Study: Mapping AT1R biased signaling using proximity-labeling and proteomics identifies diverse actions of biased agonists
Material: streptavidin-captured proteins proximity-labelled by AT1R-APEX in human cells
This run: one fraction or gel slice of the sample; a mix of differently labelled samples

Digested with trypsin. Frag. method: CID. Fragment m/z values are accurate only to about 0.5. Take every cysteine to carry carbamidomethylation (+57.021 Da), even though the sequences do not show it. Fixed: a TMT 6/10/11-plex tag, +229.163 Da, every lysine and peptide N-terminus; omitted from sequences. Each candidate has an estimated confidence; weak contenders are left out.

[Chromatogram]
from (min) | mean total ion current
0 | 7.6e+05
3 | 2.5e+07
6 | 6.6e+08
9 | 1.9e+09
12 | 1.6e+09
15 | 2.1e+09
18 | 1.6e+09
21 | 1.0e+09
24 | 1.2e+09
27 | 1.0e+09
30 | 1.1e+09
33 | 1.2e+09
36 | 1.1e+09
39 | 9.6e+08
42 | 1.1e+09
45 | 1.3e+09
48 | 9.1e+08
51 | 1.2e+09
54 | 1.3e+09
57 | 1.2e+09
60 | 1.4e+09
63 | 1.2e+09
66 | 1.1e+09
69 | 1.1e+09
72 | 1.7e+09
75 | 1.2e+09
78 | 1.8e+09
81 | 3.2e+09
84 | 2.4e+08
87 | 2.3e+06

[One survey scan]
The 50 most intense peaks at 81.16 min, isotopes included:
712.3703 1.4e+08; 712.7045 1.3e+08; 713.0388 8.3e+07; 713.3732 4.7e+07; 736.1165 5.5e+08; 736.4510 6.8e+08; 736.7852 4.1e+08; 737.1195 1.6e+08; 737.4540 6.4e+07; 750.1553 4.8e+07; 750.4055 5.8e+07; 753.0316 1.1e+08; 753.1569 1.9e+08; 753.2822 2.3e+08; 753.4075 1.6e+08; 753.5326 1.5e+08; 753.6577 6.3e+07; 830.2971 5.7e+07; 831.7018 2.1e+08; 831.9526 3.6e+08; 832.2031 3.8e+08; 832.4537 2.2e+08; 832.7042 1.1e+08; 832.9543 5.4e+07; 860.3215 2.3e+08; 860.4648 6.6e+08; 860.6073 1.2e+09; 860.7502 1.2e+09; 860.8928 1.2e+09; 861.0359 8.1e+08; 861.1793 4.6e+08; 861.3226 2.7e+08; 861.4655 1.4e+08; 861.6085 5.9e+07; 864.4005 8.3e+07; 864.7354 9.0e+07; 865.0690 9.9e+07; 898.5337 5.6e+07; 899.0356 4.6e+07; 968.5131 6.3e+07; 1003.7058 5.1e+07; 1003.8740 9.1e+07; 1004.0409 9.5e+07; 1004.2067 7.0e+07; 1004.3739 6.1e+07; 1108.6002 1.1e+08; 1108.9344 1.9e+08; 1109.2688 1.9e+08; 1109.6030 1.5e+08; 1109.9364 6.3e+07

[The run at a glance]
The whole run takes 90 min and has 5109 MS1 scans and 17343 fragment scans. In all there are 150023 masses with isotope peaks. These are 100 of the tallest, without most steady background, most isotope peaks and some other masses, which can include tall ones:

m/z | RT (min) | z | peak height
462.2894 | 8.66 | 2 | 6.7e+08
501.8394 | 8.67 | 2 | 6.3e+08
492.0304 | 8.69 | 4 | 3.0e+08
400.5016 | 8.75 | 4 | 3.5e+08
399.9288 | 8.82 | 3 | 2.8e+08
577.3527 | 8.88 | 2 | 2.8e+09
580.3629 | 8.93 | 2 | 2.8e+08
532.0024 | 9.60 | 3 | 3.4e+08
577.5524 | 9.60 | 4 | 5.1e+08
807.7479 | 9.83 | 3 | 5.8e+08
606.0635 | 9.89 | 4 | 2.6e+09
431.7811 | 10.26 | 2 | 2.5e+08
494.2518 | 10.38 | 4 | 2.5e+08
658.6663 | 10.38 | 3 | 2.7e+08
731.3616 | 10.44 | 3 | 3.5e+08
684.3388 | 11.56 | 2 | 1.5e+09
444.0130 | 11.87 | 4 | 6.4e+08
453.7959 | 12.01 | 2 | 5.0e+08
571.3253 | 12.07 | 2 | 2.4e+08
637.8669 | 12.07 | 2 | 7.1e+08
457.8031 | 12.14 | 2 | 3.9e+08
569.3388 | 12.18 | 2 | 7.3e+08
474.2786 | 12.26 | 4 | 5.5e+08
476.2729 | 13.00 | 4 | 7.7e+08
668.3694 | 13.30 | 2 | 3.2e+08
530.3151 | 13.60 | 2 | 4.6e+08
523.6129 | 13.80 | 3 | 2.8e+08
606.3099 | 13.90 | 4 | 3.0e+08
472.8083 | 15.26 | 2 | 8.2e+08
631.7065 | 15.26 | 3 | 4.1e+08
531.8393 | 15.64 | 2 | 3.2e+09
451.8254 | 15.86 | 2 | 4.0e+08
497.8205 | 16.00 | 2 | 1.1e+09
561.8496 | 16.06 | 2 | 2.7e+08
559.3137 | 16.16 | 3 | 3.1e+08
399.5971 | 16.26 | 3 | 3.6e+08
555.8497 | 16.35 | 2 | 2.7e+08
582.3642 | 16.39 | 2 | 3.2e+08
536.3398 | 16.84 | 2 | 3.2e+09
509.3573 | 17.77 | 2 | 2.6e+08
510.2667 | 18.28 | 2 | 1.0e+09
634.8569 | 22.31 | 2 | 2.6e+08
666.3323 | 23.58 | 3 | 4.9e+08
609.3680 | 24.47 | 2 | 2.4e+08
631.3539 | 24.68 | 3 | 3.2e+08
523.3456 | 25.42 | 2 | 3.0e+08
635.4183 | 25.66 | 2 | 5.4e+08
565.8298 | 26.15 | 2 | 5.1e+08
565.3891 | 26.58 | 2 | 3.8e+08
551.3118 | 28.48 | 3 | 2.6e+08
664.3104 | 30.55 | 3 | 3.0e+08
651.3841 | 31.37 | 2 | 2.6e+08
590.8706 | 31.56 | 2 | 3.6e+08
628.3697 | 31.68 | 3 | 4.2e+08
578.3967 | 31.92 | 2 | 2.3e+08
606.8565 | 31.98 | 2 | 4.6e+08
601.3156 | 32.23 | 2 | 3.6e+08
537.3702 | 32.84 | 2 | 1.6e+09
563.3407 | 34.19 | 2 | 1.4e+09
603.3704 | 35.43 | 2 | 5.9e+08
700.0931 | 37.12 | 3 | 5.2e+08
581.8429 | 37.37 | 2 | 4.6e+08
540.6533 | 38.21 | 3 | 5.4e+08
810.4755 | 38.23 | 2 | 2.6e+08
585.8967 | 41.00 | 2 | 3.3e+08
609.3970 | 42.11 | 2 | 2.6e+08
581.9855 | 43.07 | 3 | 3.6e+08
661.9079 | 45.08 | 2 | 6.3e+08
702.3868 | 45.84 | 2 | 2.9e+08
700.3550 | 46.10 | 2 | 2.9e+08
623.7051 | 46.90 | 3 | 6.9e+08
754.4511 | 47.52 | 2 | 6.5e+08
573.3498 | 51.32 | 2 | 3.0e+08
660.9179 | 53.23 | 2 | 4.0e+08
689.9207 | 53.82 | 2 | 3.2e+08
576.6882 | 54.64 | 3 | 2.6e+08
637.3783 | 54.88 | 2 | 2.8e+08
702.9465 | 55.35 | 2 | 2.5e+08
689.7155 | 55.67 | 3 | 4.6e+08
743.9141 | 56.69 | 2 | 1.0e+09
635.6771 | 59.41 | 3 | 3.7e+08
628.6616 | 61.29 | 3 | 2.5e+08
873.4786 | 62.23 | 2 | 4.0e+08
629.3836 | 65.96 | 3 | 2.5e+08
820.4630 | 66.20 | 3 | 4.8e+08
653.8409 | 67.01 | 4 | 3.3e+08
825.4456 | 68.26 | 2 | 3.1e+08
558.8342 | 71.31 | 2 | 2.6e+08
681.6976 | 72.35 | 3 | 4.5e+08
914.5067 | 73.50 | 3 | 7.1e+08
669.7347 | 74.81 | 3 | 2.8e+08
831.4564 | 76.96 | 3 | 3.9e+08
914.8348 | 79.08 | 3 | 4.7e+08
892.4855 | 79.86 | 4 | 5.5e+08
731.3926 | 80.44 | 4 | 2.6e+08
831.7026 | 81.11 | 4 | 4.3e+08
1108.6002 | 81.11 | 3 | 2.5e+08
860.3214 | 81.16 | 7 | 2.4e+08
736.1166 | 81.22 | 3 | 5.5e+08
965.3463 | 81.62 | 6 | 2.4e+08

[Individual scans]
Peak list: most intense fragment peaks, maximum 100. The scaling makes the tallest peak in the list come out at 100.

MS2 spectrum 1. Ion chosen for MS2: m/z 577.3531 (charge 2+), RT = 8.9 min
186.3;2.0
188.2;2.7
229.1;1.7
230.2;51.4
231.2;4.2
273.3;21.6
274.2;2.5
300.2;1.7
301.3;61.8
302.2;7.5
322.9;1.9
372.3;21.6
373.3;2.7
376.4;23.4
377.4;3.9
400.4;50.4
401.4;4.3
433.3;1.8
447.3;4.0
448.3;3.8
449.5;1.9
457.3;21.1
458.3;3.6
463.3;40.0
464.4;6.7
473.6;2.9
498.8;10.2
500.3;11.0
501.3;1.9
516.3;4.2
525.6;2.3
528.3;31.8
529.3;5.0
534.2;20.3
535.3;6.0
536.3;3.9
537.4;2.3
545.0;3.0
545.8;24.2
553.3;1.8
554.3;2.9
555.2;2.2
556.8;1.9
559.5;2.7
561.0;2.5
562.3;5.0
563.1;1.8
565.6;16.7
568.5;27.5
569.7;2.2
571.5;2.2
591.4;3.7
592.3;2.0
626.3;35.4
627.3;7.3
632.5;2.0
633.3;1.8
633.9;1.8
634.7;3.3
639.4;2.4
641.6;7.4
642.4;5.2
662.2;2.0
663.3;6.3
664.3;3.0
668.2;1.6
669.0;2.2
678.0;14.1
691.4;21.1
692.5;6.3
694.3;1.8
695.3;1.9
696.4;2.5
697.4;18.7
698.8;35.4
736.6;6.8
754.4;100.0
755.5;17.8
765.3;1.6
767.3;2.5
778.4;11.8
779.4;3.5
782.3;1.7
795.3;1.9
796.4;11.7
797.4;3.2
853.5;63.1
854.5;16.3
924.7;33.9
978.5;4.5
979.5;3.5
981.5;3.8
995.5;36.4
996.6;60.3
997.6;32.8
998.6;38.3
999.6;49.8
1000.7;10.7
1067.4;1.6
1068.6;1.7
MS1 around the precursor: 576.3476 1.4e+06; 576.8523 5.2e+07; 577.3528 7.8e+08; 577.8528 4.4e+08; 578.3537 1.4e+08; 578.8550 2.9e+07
Interpretation: AVGAYSK
Confidence in the match: high
Protein: Protease 1 (P15636, Achromobacter lyticus), a common contaminant
Fragment matches: 376.4 (y1), 463.3 (y2), 626.3 (y3), 697.4 (y4), 754.4 (y5), 853.5 (y6), 301.3 (b1), 400.4 (b2), 457.3 (b3), 528.3 (b4), 691.4 (b5), 778.4 (b6), 273.3 (a1), 372.3 (a2), 500.3 (a4), 568.5 (p-H2O^2), 377.4 (y1 iso1), 401.4 (b2 iso1), 458.3 (b3 iso1), 464.4 (y2 iso1), 529.3 (b4 iso1), 627.3 (y3 iso1), 692.5 (b5 iso1), 755.5 (y5 iso1), 779.4 (b6 iso1), 854.5 (y6 iso1)

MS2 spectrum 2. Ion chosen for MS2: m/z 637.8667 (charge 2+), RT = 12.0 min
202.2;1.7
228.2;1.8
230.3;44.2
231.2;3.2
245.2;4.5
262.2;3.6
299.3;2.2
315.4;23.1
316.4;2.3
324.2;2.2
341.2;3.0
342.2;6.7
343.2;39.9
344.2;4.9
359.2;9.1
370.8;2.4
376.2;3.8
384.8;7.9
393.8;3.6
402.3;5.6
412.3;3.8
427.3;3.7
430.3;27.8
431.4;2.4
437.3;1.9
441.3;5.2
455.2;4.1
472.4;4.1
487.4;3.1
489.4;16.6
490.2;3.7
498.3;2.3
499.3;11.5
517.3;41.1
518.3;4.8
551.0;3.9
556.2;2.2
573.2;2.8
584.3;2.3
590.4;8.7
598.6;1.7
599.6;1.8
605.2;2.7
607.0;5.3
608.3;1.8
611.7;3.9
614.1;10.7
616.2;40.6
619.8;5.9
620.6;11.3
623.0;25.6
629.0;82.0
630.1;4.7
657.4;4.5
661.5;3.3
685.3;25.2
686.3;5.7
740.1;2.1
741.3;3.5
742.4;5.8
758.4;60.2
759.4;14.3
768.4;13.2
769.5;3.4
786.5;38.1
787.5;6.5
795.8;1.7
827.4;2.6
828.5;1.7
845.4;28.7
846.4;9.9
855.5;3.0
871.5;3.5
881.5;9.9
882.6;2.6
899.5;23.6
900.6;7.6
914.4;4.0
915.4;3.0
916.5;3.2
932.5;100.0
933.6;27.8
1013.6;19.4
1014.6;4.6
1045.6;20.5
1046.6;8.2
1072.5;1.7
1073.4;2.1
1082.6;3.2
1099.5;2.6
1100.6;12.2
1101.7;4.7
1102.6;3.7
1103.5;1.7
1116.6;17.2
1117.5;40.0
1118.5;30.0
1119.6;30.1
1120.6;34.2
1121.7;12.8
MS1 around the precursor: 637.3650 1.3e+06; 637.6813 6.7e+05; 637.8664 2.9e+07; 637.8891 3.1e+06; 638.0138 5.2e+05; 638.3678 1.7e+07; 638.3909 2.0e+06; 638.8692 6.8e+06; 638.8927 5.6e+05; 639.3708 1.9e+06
Interpretation: LSSPATLNSR
Confidence in the match: high
Protein: Trypsin (P00761, Sus scrofa), a common contaminant
Fragment matches: 262.2 (y2), 376.2 (y3), 590.4 (y5), 758.4 (y7), 845.4 (y8), 932.5 (y9), 343.2 (b1), 430.3 (b2), 517.3 (b3), 685.3 (b5), 786.5 (b6), 899.5 (b7), 1013.6 (b8), 1100.6 (b9), 245.2 (y2-NH3), 359.2 (y3-NH3), 827.4 (y8-H2O), 914.4 (y9-H2O), 412.3 (b2-H2O), 499.3 (b3-H2O), 768.4 (b6-H2O), 881.5 (b7-H2O), 1082.6 (b9-H2O), 315.4 (a1), 402.3 (a2), 871.5 (a7), 489.4 (a3 or y4), 629.0 (p-H2O^2), 431.4 (b2 iso1), 518.3 (b3 iso1), 686.3 (b5 iso1), 759.4 (y7 iso1), 769.5 (b6-H2O iso1), 787.5 (b6 iso1), 846.4 (y8 iso1), 882.6 (b7-H2O iso1), 900.6 (b7 iso1), 933.6 (y9 iso1), 1014.6 (b8 iso1), 1101.7 (b9 iso1)

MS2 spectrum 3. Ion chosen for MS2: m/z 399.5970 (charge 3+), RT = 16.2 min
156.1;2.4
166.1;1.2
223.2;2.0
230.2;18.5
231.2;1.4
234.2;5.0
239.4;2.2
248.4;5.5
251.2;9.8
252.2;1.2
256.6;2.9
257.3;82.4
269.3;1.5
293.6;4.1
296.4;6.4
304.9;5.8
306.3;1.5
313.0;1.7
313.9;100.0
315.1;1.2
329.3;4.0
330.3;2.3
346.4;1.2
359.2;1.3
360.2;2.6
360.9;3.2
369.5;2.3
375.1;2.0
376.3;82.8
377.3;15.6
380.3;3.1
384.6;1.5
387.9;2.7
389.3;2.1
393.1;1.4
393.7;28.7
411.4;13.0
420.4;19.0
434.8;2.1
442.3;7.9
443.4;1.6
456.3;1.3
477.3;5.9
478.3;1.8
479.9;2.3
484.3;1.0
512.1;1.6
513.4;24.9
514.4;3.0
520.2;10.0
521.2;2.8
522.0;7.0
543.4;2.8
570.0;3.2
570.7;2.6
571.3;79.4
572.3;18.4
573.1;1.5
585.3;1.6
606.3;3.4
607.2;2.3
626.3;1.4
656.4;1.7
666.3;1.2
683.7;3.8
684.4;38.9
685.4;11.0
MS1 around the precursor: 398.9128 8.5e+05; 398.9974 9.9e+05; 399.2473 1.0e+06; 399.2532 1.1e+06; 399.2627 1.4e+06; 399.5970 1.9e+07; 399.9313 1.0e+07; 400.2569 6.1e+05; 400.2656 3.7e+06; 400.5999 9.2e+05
Interpretation: VIANPPK
Confidence in the match: fairly high
Protein: Adiponectin receptor protein 1 (ADIPOR1, Q96A54)
Fragment matches: 376.3 (y1), 684.4 (y4), 434.8 (y6^2), 329.3 (b1), 442.3 (b2), 513.4 (b3), 257.3 (b3^2), 313.9 (b4^2), 411.4 (b6^2), 393.7 (p-H2O^3), 377.3 (y1 iso1), 443.4 (b2 iso1), 514.4 (b3 iso1), 685.4 (y4 iso1)

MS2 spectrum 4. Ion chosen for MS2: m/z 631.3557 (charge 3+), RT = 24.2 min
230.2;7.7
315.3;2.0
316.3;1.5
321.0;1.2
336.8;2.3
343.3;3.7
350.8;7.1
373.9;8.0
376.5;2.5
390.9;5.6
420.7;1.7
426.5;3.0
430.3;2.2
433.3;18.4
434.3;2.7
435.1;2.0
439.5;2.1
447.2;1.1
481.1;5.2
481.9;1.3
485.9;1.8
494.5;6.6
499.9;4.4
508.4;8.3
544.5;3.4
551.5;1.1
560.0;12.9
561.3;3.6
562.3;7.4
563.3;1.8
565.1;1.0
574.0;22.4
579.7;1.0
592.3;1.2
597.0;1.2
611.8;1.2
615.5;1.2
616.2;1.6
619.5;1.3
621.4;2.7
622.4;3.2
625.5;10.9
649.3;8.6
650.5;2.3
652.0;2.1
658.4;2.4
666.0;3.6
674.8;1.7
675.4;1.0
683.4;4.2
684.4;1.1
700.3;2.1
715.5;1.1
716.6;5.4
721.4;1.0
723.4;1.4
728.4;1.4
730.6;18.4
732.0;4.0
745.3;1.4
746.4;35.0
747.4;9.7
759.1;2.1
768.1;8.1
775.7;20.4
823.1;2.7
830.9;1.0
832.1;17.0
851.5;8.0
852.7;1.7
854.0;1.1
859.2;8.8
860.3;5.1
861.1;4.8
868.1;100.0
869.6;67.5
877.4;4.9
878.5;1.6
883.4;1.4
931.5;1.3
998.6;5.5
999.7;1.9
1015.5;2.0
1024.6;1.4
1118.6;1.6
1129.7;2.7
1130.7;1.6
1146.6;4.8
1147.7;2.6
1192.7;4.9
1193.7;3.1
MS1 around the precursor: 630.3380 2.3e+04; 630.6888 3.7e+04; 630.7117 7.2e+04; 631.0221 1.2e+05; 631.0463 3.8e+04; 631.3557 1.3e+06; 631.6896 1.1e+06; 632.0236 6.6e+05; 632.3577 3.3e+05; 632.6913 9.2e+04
Interpretation: ISNRPAFMPSEGK
Confidence in the match: low
Other candidates: LSNRPAFMPSEGK - low
Mass alone cannot separate the I and L versions.
Protein: Alpha-actinin-4 (ACTN4, O43707) (or a close relative)
Fragment matches for the first candidate: 433.3 (y2), 562.3 (y3), 649.3 (y4), 746.4 (y5), 877.4 (y6), 1192.7 (y9), 732.0 (y11^2), 775.7 (y12^2), 343.3 (b1), 700.3 (b4), 508.4 (b7^2), 1146.6 (b8), 574.0 (b8^2), 622.4 (b9^2), 730.6 (b11^2), 759.1 (b12^2), 683.4 (b4-NH3), 851.5 (b6-NH3), 998.6 (b7-NH3), 315.3 (a1), 625.5 (p-H2O^3), 434.3 (y2 iso1), 563.3 (y3 iso1), 650.5 (y4 iso1), 684.4 (b4-NH3 iso1), 747.4 (y5 iso1), 878.5 (y6 iso1), 999.7 (b7-NH3 iso1), 1147.7 (b8 iso1), 1193.7 (y9 iso1)

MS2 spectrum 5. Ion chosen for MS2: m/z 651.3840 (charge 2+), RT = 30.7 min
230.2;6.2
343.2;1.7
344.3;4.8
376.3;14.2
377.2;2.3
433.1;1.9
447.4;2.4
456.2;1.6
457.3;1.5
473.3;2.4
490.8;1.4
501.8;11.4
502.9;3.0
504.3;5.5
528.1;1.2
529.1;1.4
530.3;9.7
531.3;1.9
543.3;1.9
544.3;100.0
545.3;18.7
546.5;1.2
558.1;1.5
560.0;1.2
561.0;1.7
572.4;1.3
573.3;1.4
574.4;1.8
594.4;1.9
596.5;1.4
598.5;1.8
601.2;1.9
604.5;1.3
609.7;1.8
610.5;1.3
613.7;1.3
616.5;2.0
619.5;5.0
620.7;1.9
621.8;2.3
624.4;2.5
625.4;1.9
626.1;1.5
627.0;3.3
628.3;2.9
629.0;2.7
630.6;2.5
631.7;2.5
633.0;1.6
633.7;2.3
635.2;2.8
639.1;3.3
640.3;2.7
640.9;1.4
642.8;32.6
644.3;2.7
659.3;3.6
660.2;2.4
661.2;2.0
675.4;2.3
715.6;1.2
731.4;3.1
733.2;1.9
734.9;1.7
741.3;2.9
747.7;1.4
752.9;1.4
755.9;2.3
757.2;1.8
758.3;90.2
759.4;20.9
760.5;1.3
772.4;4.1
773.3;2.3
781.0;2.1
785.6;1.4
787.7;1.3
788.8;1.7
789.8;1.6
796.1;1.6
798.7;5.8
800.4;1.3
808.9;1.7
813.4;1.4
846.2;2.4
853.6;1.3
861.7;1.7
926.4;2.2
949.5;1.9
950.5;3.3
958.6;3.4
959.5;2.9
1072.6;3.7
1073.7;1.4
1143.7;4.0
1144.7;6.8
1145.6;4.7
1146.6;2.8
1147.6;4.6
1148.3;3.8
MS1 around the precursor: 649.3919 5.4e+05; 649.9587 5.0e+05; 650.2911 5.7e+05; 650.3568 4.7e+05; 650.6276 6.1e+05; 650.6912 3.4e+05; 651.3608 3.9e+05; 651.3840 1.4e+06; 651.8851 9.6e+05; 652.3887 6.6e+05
Interpretation: NWLDPAK
Confidence in the match: high
Protein: Band 4.1-like protein 3 (EPB41L3, Q9Y2J2) (or a close relative)
Fragment matches: 376.3 (y1), 447.4 (y2), 544.3 (y3), 659.3 (y4), 772.4 (y5), 958.6 (y6), 344.3 (b1), 530.3 (b2), 758.3 (b4), 926.4 (b6), 741.3 (b4-NH3), 642.8 (p-H2O^2), 377.2 (y1 iso1), 531.3 (b2 iso1), 545.3 (y3 iso1), 759.4 (b4 iso1), 773.3 (y5 iso1)

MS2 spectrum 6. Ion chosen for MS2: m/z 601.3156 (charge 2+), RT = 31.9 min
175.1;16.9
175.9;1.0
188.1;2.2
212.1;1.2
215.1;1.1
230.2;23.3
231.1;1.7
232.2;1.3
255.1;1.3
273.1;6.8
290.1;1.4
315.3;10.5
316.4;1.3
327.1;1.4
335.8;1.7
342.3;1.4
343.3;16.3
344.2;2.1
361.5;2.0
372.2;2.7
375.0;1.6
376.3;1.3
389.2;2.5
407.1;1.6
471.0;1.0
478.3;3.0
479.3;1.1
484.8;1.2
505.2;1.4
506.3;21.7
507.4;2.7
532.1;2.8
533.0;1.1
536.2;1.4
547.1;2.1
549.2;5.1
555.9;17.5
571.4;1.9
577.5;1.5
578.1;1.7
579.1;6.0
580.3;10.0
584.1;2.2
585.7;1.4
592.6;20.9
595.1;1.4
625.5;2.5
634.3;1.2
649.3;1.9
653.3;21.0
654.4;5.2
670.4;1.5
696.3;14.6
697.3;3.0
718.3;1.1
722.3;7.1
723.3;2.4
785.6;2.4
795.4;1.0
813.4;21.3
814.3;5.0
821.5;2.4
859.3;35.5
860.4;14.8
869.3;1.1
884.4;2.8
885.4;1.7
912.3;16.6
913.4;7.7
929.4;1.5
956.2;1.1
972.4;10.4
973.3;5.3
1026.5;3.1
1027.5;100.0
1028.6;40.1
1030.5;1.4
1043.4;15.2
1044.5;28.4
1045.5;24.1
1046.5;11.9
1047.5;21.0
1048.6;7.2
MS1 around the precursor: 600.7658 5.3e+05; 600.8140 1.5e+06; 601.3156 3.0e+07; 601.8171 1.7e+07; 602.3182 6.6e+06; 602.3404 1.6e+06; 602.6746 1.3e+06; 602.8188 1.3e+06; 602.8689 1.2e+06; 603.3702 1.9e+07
Interpretation: LYFCVDR
Confidence in the match: high
Protein: Insulin receptor substrate 4 (IRS4, O14654)
Fragment matches: 175.1 (y1), 389.2 (y3), 549.2 (y4), 696.3 (y5), 859.3 (y6), 343.3 (b1), 506.3 (b2), 653.3 (b3), 813.4 (b4), 912.3 (b5), 1027.5 (b6), 273.1 (y2-NH3), 372.2 (y3-NH3), 532.1 (y4-NH3), 315.3 (a1), 478.3 (a2), 625.5 (a3), 884.4 (a5), 592.6 (p-H2O^2), 507.4 (b2 iso1), 533.0 (y4-NH3 iso1), 654.4 (b3 iso1), 697.3 (y5 iso1), 814.3 (b4 iso1), 860.4 (y6 iso1), 913.4 (b5 iso1), 1028.6 (b6 iso1)

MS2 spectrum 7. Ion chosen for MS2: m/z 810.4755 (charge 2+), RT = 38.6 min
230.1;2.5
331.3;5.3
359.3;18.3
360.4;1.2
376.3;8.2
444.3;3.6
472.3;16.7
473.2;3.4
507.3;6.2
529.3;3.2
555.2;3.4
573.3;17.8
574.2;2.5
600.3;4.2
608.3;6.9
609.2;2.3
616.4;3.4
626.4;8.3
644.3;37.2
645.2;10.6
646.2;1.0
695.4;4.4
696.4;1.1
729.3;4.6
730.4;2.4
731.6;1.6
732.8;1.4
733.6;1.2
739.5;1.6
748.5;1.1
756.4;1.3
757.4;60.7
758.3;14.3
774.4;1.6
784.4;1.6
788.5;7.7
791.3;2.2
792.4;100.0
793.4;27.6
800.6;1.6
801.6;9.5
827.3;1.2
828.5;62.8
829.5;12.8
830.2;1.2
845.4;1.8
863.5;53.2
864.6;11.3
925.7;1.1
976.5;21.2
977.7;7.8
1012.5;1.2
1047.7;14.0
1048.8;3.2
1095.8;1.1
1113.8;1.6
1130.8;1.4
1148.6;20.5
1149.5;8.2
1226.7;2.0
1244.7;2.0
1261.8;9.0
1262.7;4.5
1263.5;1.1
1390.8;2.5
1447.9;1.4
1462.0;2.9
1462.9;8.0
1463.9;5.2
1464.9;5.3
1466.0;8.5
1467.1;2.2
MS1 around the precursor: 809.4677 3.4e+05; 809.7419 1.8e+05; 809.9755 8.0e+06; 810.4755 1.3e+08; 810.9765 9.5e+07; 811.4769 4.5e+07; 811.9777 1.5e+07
Interpretation: EITALAPSTMK
Confidence in the match: high
Protein: Actin, cytoplasmic 2 (ACTG1, P63261) (or a close relative)
Fragment matches: 376.3 (y1), 507.3 (y2), 608.3 (y3), 695.4 (y4), 792.4 (y5), 863.5 (y6), 976.5 (y7), 1047.7 (y8), 1148.6 (y9), 1261.8 (y10), 472.3 (b2), 573.3 (b3), 644.3 (b4), 757.4 (b5), 828.5 (b6), 774.4 (y5-H2O), 845.4 (y6-H2O), 555.2 (b3-H2O), 626.4 (b4-H2O), 739.5 (b5-H2O), 1226.7 (b10-H2O), 331.3 (a1), 444.3 (a2), 616.4 (a4), 359.3 (b1 or y1-NH3), 801.6 (p-H2O^2), 473.2 (b2 iso1), 574.2 (b3 iso1), 609.2 (y3 iso1), 645.2 (b4 iso1), 696.4 (y4 iso1), 758.3 (b5 iso1), 793.4 (y5 iso1), 829.5 (b6 iso1), 864.6 (y6 iso1), 977.7 (y7 iso1), 1048.8 (y8 iso1), 1149.5 (y9 iso1), 1262.7 (y10 iso1)

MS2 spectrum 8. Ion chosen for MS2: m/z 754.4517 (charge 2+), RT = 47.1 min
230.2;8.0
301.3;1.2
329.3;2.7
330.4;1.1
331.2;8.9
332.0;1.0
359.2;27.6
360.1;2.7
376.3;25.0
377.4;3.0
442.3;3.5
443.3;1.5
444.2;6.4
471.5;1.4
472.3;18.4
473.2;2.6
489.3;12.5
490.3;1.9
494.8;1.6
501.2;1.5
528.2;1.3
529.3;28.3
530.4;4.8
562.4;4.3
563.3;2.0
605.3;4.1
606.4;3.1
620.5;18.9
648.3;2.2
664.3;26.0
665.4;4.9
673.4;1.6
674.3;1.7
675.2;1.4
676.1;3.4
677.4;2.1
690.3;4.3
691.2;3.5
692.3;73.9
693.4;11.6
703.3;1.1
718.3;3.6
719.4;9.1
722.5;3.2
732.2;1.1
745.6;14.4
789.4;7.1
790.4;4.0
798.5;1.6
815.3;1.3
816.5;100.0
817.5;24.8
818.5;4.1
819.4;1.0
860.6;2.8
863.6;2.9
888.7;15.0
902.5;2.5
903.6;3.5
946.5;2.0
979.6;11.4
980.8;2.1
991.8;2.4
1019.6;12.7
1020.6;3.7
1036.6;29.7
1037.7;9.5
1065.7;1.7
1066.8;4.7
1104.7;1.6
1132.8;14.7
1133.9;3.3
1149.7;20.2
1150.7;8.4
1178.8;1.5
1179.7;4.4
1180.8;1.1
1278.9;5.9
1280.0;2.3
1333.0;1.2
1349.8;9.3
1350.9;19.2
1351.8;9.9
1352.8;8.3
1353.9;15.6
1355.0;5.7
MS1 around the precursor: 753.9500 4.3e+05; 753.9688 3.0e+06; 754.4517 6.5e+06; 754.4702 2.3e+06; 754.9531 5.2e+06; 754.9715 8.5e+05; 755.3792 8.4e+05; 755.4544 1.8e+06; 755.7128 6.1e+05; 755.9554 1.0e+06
Interpretation: EIGYPVMIK
Confidence in the match: high
Protein: Propionyl-CoA carboxylase alpha chain, mitochondrial (PCCA, P05165)
Fragment matches: 376.3 (y1), 489.3 (y2), 620.5 (y3), 719.4 (y4), 816.5 (y5), 979.6 (y6), 1036.6 (y7), 1149.7 (y8), 359.2 (b1), 472.3 (b2), 529.3 (b3), 692.3 (b4), 789.4 (b5), 1019.6 (b7), 331.2 (a1), 444.2 (a2), 664.3 (a4), 860.6 (a6), 1132.8 (b8 or y8-NH3), 745.6 (p-H2O^2), 360.1 (b1 iso1), 377.4 (y1 iso1), 473.2 (b2 iso1), 490.3 (y2 iso1), 530.4 (b3 iso1), 693.4 (b4 iso1), 790.4 (b5 iso1), 817.5 (y5 iso1), 980.8 (y6 iso1), 1020.6 (b7 iso1), 1037.7 (y7 iso1), 1150.7 (y8 iso1)

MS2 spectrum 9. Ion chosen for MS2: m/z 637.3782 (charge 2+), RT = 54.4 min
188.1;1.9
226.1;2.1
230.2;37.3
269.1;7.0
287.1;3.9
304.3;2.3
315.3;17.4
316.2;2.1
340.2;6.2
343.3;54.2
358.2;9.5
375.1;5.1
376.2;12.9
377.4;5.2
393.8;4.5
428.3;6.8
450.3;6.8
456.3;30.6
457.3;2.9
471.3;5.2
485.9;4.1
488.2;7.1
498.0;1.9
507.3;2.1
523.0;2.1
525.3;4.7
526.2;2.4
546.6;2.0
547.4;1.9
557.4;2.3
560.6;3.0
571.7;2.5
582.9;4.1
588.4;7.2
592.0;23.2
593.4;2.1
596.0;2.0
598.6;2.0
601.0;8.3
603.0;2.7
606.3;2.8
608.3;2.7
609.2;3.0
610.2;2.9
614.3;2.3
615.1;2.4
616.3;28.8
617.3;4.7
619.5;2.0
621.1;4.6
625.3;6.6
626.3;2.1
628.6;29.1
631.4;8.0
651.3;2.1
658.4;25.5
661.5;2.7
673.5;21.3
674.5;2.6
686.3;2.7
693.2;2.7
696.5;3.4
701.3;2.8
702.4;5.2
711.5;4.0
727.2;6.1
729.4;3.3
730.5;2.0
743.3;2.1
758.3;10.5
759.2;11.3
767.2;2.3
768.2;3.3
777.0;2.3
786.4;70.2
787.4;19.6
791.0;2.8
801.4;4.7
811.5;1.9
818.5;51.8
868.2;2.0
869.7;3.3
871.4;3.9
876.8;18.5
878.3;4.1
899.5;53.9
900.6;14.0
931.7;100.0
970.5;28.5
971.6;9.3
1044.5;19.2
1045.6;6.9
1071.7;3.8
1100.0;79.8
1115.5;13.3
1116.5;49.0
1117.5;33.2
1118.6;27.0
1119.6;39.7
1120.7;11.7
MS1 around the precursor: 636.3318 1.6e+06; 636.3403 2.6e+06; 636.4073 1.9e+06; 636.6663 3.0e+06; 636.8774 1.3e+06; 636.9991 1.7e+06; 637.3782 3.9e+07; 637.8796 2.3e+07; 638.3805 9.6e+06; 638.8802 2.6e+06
Interpretation: LLCGLLAER
Confidence in the match: high
Protein: Macrophage migration inhibitory factor (MIF, P14174)
Fragment matches: 304.3 (y2), 375.1 (y3), 488.2 (y4), 658.4 (y6), 818.5 (y7), 931.7 (y8), 343.3 (b1), 456.3 (b2), 616.3 (b3), 673.5 (b4), 786.4 (b5), 899.5 (b6), 970.5 (b7), 287.1 (y2-NH3), 358.2 (y3-NH3), 471.3 (y4-NH3), 801.4 (y7-NH3), 315.3 (a1), 428.3 (a2), 588.4 (a3), 628.6 (p-H2O^2), 457.3 (b2 iso1), 617.3 (b3 iso1), 674.5 (b4 iso1), 787.4 (b5 iso1), 900.6 (b6 iso1), 971.6 (b7 iso1)

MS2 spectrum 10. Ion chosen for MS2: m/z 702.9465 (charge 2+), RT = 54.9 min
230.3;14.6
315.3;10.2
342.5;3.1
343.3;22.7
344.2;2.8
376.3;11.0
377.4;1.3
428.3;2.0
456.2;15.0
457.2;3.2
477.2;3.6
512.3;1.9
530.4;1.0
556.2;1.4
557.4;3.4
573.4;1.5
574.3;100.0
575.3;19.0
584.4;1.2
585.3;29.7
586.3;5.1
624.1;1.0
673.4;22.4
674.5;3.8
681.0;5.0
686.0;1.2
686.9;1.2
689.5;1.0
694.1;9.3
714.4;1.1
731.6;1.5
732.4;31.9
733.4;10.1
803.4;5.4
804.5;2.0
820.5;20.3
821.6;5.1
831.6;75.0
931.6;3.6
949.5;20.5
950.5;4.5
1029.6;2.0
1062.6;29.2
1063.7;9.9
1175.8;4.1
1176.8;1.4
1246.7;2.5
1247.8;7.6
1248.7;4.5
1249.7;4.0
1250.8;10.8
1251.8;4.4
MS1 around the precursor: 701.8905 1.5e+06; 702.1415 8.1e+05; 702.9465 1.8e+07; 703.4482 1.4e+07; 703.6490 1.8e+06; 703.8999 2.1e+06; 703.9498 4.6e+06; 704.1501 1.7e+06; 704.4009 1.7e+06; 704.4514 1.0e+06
Interpretation: IIEFVPTK
Confidence in the match: high
Protein: Acetyl-CoA carboxylase 1 (ACACA, Q13085)
Fragment matches: 376.3 (y1), 477.2 (y2), 574.3 (y3), 673.4 (y4), 820.5 (y5), 949.5 (y6), 1062.6 (y7), 343.3 (b1), 456.2 (b2), 585.3 (b3), 732.4 (b4), 831.6 (b5), 1029.6 (b7), 931.6 (y6-H2O), 714.4 (b4-H2O), 315.3 (a1), 428.3 (a2), 694.1 (p-H2O^2), 377.4 (y1 iso1), 457.2 (b2 iso1), 575.3 (y3 iso1), 586.3 (b3 iso1), 674.5 (y4 iso1), 733.4 (b4 iso1), 821.6 (y5 iso1), 950.5 (y6 iso1), 1063.7 (y7 iso1)

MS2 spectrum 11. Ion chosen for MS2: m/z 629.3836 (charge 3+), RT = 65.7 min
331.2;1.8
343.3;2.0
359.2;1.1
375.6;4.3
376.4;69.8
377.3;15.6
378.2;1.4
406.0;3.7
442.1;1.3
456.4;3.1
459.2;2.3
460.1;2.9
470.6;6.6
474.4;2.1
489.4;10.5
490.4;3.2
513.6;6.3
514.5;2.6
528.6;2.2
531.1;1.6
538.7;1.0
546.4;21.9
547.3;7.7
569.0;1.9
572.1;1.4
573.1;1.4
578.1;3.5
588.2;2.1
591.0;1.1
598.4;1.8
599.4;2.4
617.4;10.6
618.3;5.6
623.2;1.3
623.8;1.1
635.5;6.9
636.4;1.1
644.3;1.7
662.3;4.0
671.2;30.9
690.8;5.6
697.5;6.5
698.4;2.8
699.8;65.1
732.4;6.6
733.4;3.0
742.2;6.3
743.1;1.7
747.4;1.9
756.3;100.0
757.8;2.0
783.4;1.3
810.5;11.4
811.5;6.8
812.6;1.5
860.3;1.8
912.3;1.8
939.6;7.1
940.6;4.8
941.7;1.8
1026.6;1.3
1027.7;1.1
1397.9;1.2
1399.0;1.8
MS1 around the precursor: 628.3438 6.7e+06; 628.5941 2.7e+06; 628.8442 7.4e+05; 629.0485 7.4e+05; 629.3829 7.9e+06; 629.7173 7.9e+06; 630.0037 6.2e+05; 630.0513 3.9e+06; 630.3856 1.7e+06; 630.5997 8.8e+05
Interpretation: ILGLAIESQDAGIK
Confidence in the match: high
Protein: Synaptosomal-associated protein 23 (SNAP23, O00161)
Fragment matches: 376.4 (y1), 489.4 (y2), 546.4 (y3), 617.4 (y4), 732.4 (y5), 474.4 (y7^2), 343.3 (b1), 456.4 (b2), 697.5 (b5), 810.5 (b6), 939.6 (b7), 635.5 (b10^2), 671.2 (b11^2), 699.8 (b12^2), 756.3 (b13^2), 599.4 (y4-H2O), 377.3 (y1 iso1), 490.4 (y2 iso1), 547.3 (y3 iso1), 618.3 (y4 iso1), 698.4 (b5 iso1), 733.4 (y5 iso1), 811.5 (b6 iso1), 940.6 (b7 iso1)

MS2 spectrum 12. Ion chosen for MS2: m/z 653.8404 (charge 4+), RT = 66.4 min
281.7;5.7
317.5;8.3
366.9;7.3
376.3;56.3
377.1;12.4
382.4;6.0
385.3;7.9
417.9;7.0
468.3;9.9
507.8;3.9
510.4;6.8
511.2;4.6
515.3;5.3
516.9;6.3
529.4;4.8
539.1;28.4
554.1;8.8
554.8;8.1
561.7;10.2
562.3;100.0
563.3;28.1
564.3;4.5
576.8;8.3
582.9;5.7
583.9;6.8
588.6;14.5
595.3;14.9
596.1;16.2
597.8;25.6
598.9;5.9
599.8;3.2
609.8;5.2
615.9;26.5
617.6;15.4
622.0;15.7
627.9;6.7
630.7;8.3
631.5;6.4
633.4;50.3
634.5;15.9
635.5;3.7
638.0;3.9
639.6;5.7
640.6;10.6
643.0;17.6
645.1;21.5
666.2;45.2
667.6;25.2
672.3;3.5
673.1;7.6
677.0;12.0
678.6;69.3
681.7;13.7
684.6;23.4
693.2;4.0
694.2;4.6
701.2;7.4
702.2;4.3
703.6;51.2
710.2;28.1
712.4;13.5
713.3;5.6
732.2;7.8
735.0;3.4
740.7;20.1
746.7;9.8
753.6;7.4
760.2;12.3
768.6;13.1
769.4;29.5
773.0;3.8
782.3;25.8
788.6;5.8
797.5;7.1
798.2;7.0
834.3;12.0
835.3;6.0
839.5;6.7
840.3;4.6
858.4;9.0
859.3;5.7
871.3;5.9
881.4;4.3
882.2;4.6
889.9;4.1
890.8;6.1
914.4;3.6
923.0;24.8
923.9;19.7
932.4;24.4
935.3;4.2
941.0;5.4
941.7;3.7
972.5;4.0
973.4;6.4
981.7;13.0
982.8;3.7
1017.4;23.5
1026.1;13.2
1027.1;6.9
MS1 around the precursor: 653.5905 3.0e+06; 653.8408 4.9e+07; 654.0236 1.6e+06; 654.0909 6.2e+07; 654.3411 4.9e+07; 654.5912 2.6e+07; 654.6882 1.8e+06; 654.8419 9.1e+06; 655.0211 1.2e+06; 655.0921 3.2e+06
Interpretation: YDSAPATDGSGTALGWTVAWK
Confidence in the match: high
Protein: Streptavidin (P22629, Streptomyces avidinii), a common contaminant
Fragment matches: 376.3 (y1), 562.3 (y2), 633.4 (y3), 317.5 (y3^2), 681.7 (y10^2), 710.2 (y11^2), 753.6 (y12^2), 782.3 (y13^2), 839.5 (y14^2), 595.3 (b3), 666.2 (b4), 834.3 (b6), 935.3 (b7), 597.8 (b10^2), 677.0 (b12^2), 712.4 (b13^2), 1026.1 (b19^2), 703.6 (b13-H2O^2), 377.1 (y1 iso1), 563.3 (y2 iso1), 634.5 (y3 iso1), 835.3 (b6 iso1)

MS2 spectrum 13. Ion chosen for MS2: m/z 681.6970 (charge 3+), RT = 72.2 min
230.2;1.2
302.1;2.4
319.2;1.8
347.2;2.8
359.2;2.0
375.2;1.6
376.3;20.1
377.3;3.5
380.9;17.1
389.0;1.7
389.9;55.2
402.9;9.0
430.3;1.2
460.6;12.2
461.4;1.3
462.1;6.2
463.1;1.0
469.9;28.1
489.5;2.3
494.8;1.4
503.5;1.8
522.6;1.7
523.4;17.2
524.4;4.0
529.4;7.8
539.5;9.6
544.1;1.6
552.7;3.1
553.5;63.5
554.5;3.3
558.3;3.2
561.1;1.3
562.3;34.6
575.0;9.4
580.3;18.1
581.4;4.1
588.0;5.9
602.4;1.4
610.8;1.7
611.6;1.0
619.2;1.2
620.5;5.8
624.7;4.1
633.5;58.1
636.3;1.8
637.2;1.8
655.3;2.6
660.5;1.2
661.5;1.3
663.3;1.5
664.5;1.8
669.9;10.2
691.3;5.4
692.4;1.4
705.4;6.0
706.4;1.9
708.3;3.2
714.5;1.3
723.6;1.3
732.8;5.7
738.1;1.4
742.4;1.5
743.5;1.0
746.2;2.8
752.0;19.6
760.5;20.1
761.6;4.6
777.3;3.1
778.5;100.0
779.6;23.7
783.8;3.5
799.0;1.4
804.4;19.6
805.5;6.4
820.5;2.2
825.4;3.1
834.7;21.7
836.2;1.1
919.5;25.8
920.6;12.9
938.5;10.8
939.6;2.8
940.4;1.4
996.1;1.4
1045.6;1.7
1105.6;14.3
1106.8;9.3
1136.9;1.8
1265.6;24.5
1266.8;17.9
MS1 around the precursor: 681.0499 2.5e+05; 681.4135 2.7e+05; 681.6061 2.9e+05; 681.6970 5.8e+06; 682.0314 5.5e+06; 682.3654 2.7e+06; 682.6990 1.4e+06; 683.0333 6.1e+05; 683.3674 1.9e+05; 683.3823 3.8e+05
Interpretation: SIQFVDWCPTGFK
Confidence in the match: high
Protein: Tubulin alpha-1B chain (TUBA1B, P68363) (or a close relative)
Fragment matches: 376.3 (y1), 523.4 (y2), 580.3 (y3), 778.5 (y5), 389.9 (y5^2), 938.5 (y6), 469.9 (y6^2), 620.5 (y8^2), 669.9 (y9^2), 558.3 (b3), 705.4 (b4), 804.4 (b5), 402.9 (b5^2), 919.5 (b6), 1105.6 (b7), 553.5 (b7^2), 1265.6 (b8), 633.5 (b8^2), 834.7 (b12^2), 562.3 (y3-H2O), 752.0 (b11-H2O^2), 825.4 (b12-H2O^2), 460.6 (b6^2 or y6-H2O^2), 377.3 (y1 iso1), 524.4 (y2 iso1), 581.4 (y3 iso1), 706.4 (b4 iso1), 779.6 (y5 iso1), 805.5 (b5 iso1), 920.6 (b6 iso1), 939.6 (y6 iso1), 1106.8 (b7 iso1), 1266.8 (b8 iso1)

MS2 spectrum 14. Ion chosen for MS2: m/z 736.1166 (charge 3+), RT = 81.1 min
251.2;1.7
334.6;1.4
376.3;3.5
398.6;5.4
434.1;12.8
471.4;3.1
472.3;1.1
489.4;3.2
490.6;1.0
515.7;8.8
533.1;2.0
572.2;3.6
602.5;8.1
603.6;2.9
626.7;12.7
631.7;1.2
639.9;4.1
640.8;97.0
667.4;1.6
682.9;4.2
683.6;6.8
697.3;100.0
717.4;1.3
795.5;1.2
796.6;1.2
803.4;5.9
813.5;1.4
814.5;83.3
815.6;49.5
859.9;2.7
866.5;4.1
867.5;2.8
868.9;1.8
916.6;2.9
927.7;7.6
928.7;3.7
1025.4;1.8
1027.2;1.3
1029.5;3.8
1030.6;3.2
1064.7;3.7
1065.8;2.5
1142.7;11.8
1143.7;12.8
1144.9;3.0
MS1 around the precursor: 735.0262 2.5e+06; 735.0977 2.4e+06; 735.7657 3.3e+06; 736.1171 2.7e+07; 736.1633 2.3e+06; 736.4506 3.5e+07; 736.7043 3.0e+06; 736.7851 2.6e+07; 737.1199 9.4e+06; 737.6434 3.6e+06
Interpretation: GLAPVQAYLHIPDIIK
Confidence in the match: high
Protein: Pyruvate carboxylase, mitochondrial (PC, P11498)
Fragment matches: 376.3 (y1), 489.4 (y2), 602.5 (y3), 814.5 (y5), 927.7 (y6), 1064.7 (y7), 795.5 (b6), 866.5 (b7), 434.1 (b7^2), 1029.5 (b8), 515.7 (b8^2), 1142.7 (b9), 697.3 (b11^2), 640.8 (b10^2 or y15^3), 490.6 (y2 iso1), 603.6 (y3 iso1), 815.6 (y5 iso1), 867.5 (b7 iso1), 928.7 (y6 iso1), 1030.6 (b8 iso1), 1065.8 (y7 iso1)

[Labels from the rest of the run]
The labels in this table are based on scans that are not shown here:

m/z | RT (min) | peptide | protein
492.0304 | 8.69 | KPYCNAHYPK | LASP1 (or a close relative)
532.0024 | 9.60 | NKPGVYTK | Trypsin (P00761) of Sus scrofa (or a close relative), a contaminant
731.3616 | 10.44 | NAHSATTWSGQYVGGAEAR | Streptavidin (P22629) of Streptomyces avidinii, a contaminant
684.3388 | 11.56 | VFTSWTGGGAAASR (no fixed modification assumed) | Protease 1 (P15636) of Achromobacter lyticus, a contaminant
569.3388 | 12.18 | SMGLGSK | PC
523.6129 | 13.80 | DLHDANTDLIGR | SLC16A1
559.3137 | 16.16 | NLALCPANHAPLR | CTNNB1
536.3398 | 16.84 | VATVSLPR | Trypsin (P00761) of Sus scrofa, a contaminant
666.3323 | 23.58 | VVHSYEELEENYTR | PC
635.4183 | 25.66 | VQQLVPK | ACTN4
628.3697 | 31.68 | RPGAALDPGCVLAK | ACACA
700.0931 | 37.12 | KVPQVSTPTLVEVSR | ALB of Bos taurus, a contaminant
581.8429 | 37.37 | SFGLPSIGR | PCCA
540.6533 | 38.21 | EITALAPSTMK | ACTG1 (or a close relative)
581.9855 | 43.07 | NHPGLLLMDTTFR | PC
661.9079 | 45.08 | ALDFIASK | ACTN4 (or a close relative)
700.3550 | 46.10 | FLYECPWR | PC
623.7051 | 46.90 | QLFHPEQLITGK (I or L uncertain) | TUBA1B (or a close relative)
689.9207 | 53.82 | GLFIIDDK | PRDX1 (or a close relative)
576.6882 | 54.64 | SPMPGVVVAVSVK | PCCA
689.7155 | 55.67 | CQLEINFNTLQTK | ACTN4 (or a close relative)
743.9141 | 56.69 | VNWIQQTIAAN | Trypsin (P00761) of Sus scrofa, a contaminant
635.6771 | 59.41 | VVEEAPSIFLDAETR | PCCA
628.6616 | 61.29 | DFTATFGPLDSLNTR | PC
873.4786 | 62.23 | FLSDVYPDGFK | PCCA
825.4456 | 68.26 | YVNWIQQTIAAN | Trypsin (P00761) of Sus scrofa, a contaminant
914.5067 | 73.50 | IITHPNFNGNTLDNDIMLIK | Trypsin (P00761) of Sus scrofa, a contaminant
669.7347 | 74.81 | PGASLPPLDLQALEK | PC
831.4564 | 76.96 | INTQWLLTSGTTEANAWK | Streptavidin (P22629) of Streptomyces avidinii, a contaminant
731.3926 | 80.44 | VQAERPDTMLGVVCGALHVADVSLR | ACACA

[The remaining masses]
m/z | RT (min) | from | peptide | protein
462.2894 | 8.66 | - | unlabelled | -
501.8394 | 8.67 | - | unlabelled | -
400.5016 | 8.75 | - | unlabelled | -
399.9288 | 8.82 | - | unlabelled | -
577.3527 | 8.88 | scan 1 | AVGAYSK | Protease 1 (P15636) of Achromobacter lyticus, a contaminant
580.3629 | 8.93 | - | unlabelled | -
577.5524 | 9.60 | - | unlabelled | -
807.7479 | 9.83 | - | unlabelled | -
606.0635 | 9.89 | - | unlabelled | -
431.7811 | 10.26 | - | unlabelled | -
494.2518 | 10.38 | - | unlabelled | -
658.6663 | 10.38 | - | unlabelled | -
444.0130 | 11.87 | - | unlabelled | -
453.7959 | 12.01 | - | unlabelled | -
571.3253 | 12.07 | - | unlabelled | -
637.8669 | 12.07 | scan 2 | LSSPATLNSR | Trypsin (P00761) of Sus scrofa, a contaminant
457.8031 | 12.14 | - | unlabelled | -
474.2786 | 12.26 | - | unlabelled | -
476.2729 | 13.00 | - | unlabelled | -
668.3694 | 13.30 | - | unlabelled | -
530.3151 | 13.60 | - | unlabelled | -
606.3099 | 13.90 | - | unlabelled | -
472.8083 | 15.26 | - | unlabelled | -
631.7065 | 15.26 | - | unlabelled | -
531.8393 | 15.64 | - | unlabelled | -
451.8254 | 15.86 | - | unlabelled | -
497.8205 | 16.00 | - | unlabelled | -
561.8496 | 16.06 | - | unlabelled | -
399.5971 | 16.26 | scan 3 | VIANPPK | ADIPOR1
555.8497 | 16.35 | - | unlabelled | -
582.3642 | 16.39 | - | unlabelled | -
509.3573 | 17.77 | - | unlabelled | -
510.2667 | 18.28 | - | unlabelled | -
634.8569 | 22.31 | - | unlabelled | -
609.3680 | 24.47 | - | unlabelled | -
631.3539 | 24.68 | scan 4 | ISNRPAFMPSEGK (I or L uncertain) | ACTN4 (or a close relative)
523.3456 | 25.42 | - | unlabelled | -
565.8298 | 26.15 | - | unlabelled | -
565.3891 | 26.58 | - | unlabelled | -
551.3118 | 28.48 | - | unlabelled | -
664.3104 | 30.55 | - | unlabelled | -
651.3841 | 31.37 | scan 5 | NWLDPAK | EPB41L3 (or a close relative)
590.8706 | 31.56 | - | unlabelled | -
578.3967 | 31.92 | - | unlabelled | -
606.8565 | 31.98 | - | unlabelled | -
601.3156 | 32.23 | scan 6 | LYFCVDR | IRS4
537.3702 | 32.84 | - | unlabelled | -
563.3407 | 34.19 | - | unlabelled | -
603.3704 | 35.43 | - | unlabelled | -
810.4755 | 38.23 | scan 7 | EITALAPSTMK | ACTG1 (or a close relative)
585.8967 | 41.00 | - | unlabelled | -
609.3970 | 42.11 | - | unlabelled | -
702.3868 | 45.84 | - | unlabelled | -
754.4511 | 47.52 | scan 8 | EIGYPVMIK | PCCA
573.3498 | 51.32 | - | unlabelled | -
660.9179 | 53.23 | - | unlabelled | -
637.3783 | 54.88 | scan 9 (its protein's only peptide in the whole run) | LLCGLLAER | MIF (rests on one peptide)
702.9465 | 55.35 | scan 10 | IIEFVPTK | ACACA
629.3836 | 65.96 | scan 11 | ILGLAIESQDAGIK | SNAP23
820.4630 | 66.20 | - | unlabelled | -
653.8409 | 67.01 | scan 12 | YDSAPATDGSGTALGWTVAWK | Streptavidin (P22629) of Streptomyces avidinii, a contaminant
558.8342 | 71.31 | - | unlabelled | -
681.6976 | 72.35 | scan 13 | SIQFVDWCPTGFK | TUBA1B (or a close relative)
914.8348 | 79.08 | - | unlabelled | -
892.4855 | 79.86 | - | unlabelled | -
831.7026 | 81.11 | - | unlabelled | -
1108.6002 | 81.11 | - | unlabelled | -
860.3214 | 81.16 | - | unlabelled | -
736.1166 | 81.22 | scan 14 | GLAPVQAYLHIPDIIK | PC
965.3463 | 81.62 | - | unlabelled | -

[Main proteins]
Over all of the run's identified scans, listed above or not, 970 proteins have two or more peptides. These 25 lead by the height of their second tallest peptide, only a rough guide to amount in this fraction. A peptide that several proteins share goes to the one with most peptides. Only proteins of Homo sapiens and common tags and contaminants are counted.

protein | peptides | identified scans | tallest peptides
Protease 1 (P15636, Achromobacter lyticus), a common contaminant | 17 | 29 | 2.8e+09 1.5e+09 1.5e+08
Trypsin (P00761, Sus scrofa), a common contaminant | 14 | 65 | 3.2e+09 1.0e+09 7.1e+08
Tubulin alpha-1B chain (TUBA1B, P68363) (or a close relative) | 25 | 43 | 9.8e+08 6.9e+08 4.5e+08
Alpha-actinin-4 (ACTN4, O43707) | 54 | 82 | 8.4e+08 6.3e+08 5.4e+08
Propionyl-CoA carboxylase alpha chain, mitochondrial (PCCA, P05165) | 42 | 85 | 6.5e+08 5.6e+08 4.6e+08
Pyruvate carboxylase, mitochondrial (PC, P11498) | 63 | 117 | 7.3e+08 5.5e+08 4.9e+08
Actin, cytoplasmic 2 (ACTG1, P63261) | 27 | 53 | 1.7e+09 5.4e+08 2.3e+08
Streptavidin (P22629, Streptomyces avidinii), a common contaminant | 24 | 63 | 3.9e+08 3.5e+08 3.3e+08
Acetyl-CoA carboxylase 1 (ACACA, Q13085) | 79 | 128 | 4.2e+08 2.6e+08 2.5e+08
Insulin receptor substrate 4 (IRS4, O14654) | 30 | 42 | 3.6e+08 2.2e+08 1.3e+08
Ezrin (EZR, P15311) | 23 | 34 | 2.3e+08 2.2e+08 1.0e+08
Sodium/potassium-transporting ATPase subunit alpha-1 (ATP1A1, P05023) | 33 | 59 | 2.9e+08 2.0e+08 1.9e+08
Peroxiredoxin-1 (PRDX1, Q06830) | 13 | 20 | 3.2e+08 1.8e+08 1.5e+08
Profilin-1 (PFN1, P07737) | 6 | 9 | 2.0e+08 1.7e+08 6.6e+07
Clathrin heavy chain 1 (CLTC, Q00610) | 53 | 77 | 1.5e+08 1.4e+08 1.1e+08
LIM and SH3 domain protein 1 (LASP1, Q14847) | 6 | 8 | 3.0e+08 1.4e+08 9.6e+06
Band 4.1-like protein 3 (EPB41L3, Q9Y2J2) | 15 | 20 | 2.6e+08 1.3e+08 7.0e+07
Filamin-A (FLNA, P21333) | 51 | 71 | 1.6e+08 1.2e+08 1.1e+08
Heat shock protein HSP 90-alpha (HSP90AA1, P07900) | 19 | 33 | 1.7e+08 1.2e+08 9.7e+07
Ras GTPase-activating-like protein IQGAP1 (IQGAP1, P46940) | 35 | 48 | 1.7e+08 1.1e+08 8.8e+07
Catenin delta-1 (CTNND1, O60716) | 21 | 26 | 1.1e+08 1.1e+08 9.0e+07
Guanine nucleotide-binding protein G(s) subunit alpha isoforms short (GNAS, P63092) | 11 | 21 | 1.6e+08 1.1e+08 4.8e+07
Creatine kinase B-type (CKB, P12277) | 11 | 21 | 1.6e+08 1.0e+08 8.1e+07
Transgelin-2 (TAGLN2, P37802) | 10 | 15 | 2.4e+08 9.6e+07 3.6e+07
Junction plakoglobin (JUP, P14923) | 24 | 33 | 9.8e+07 9.4e+07 5.9e+07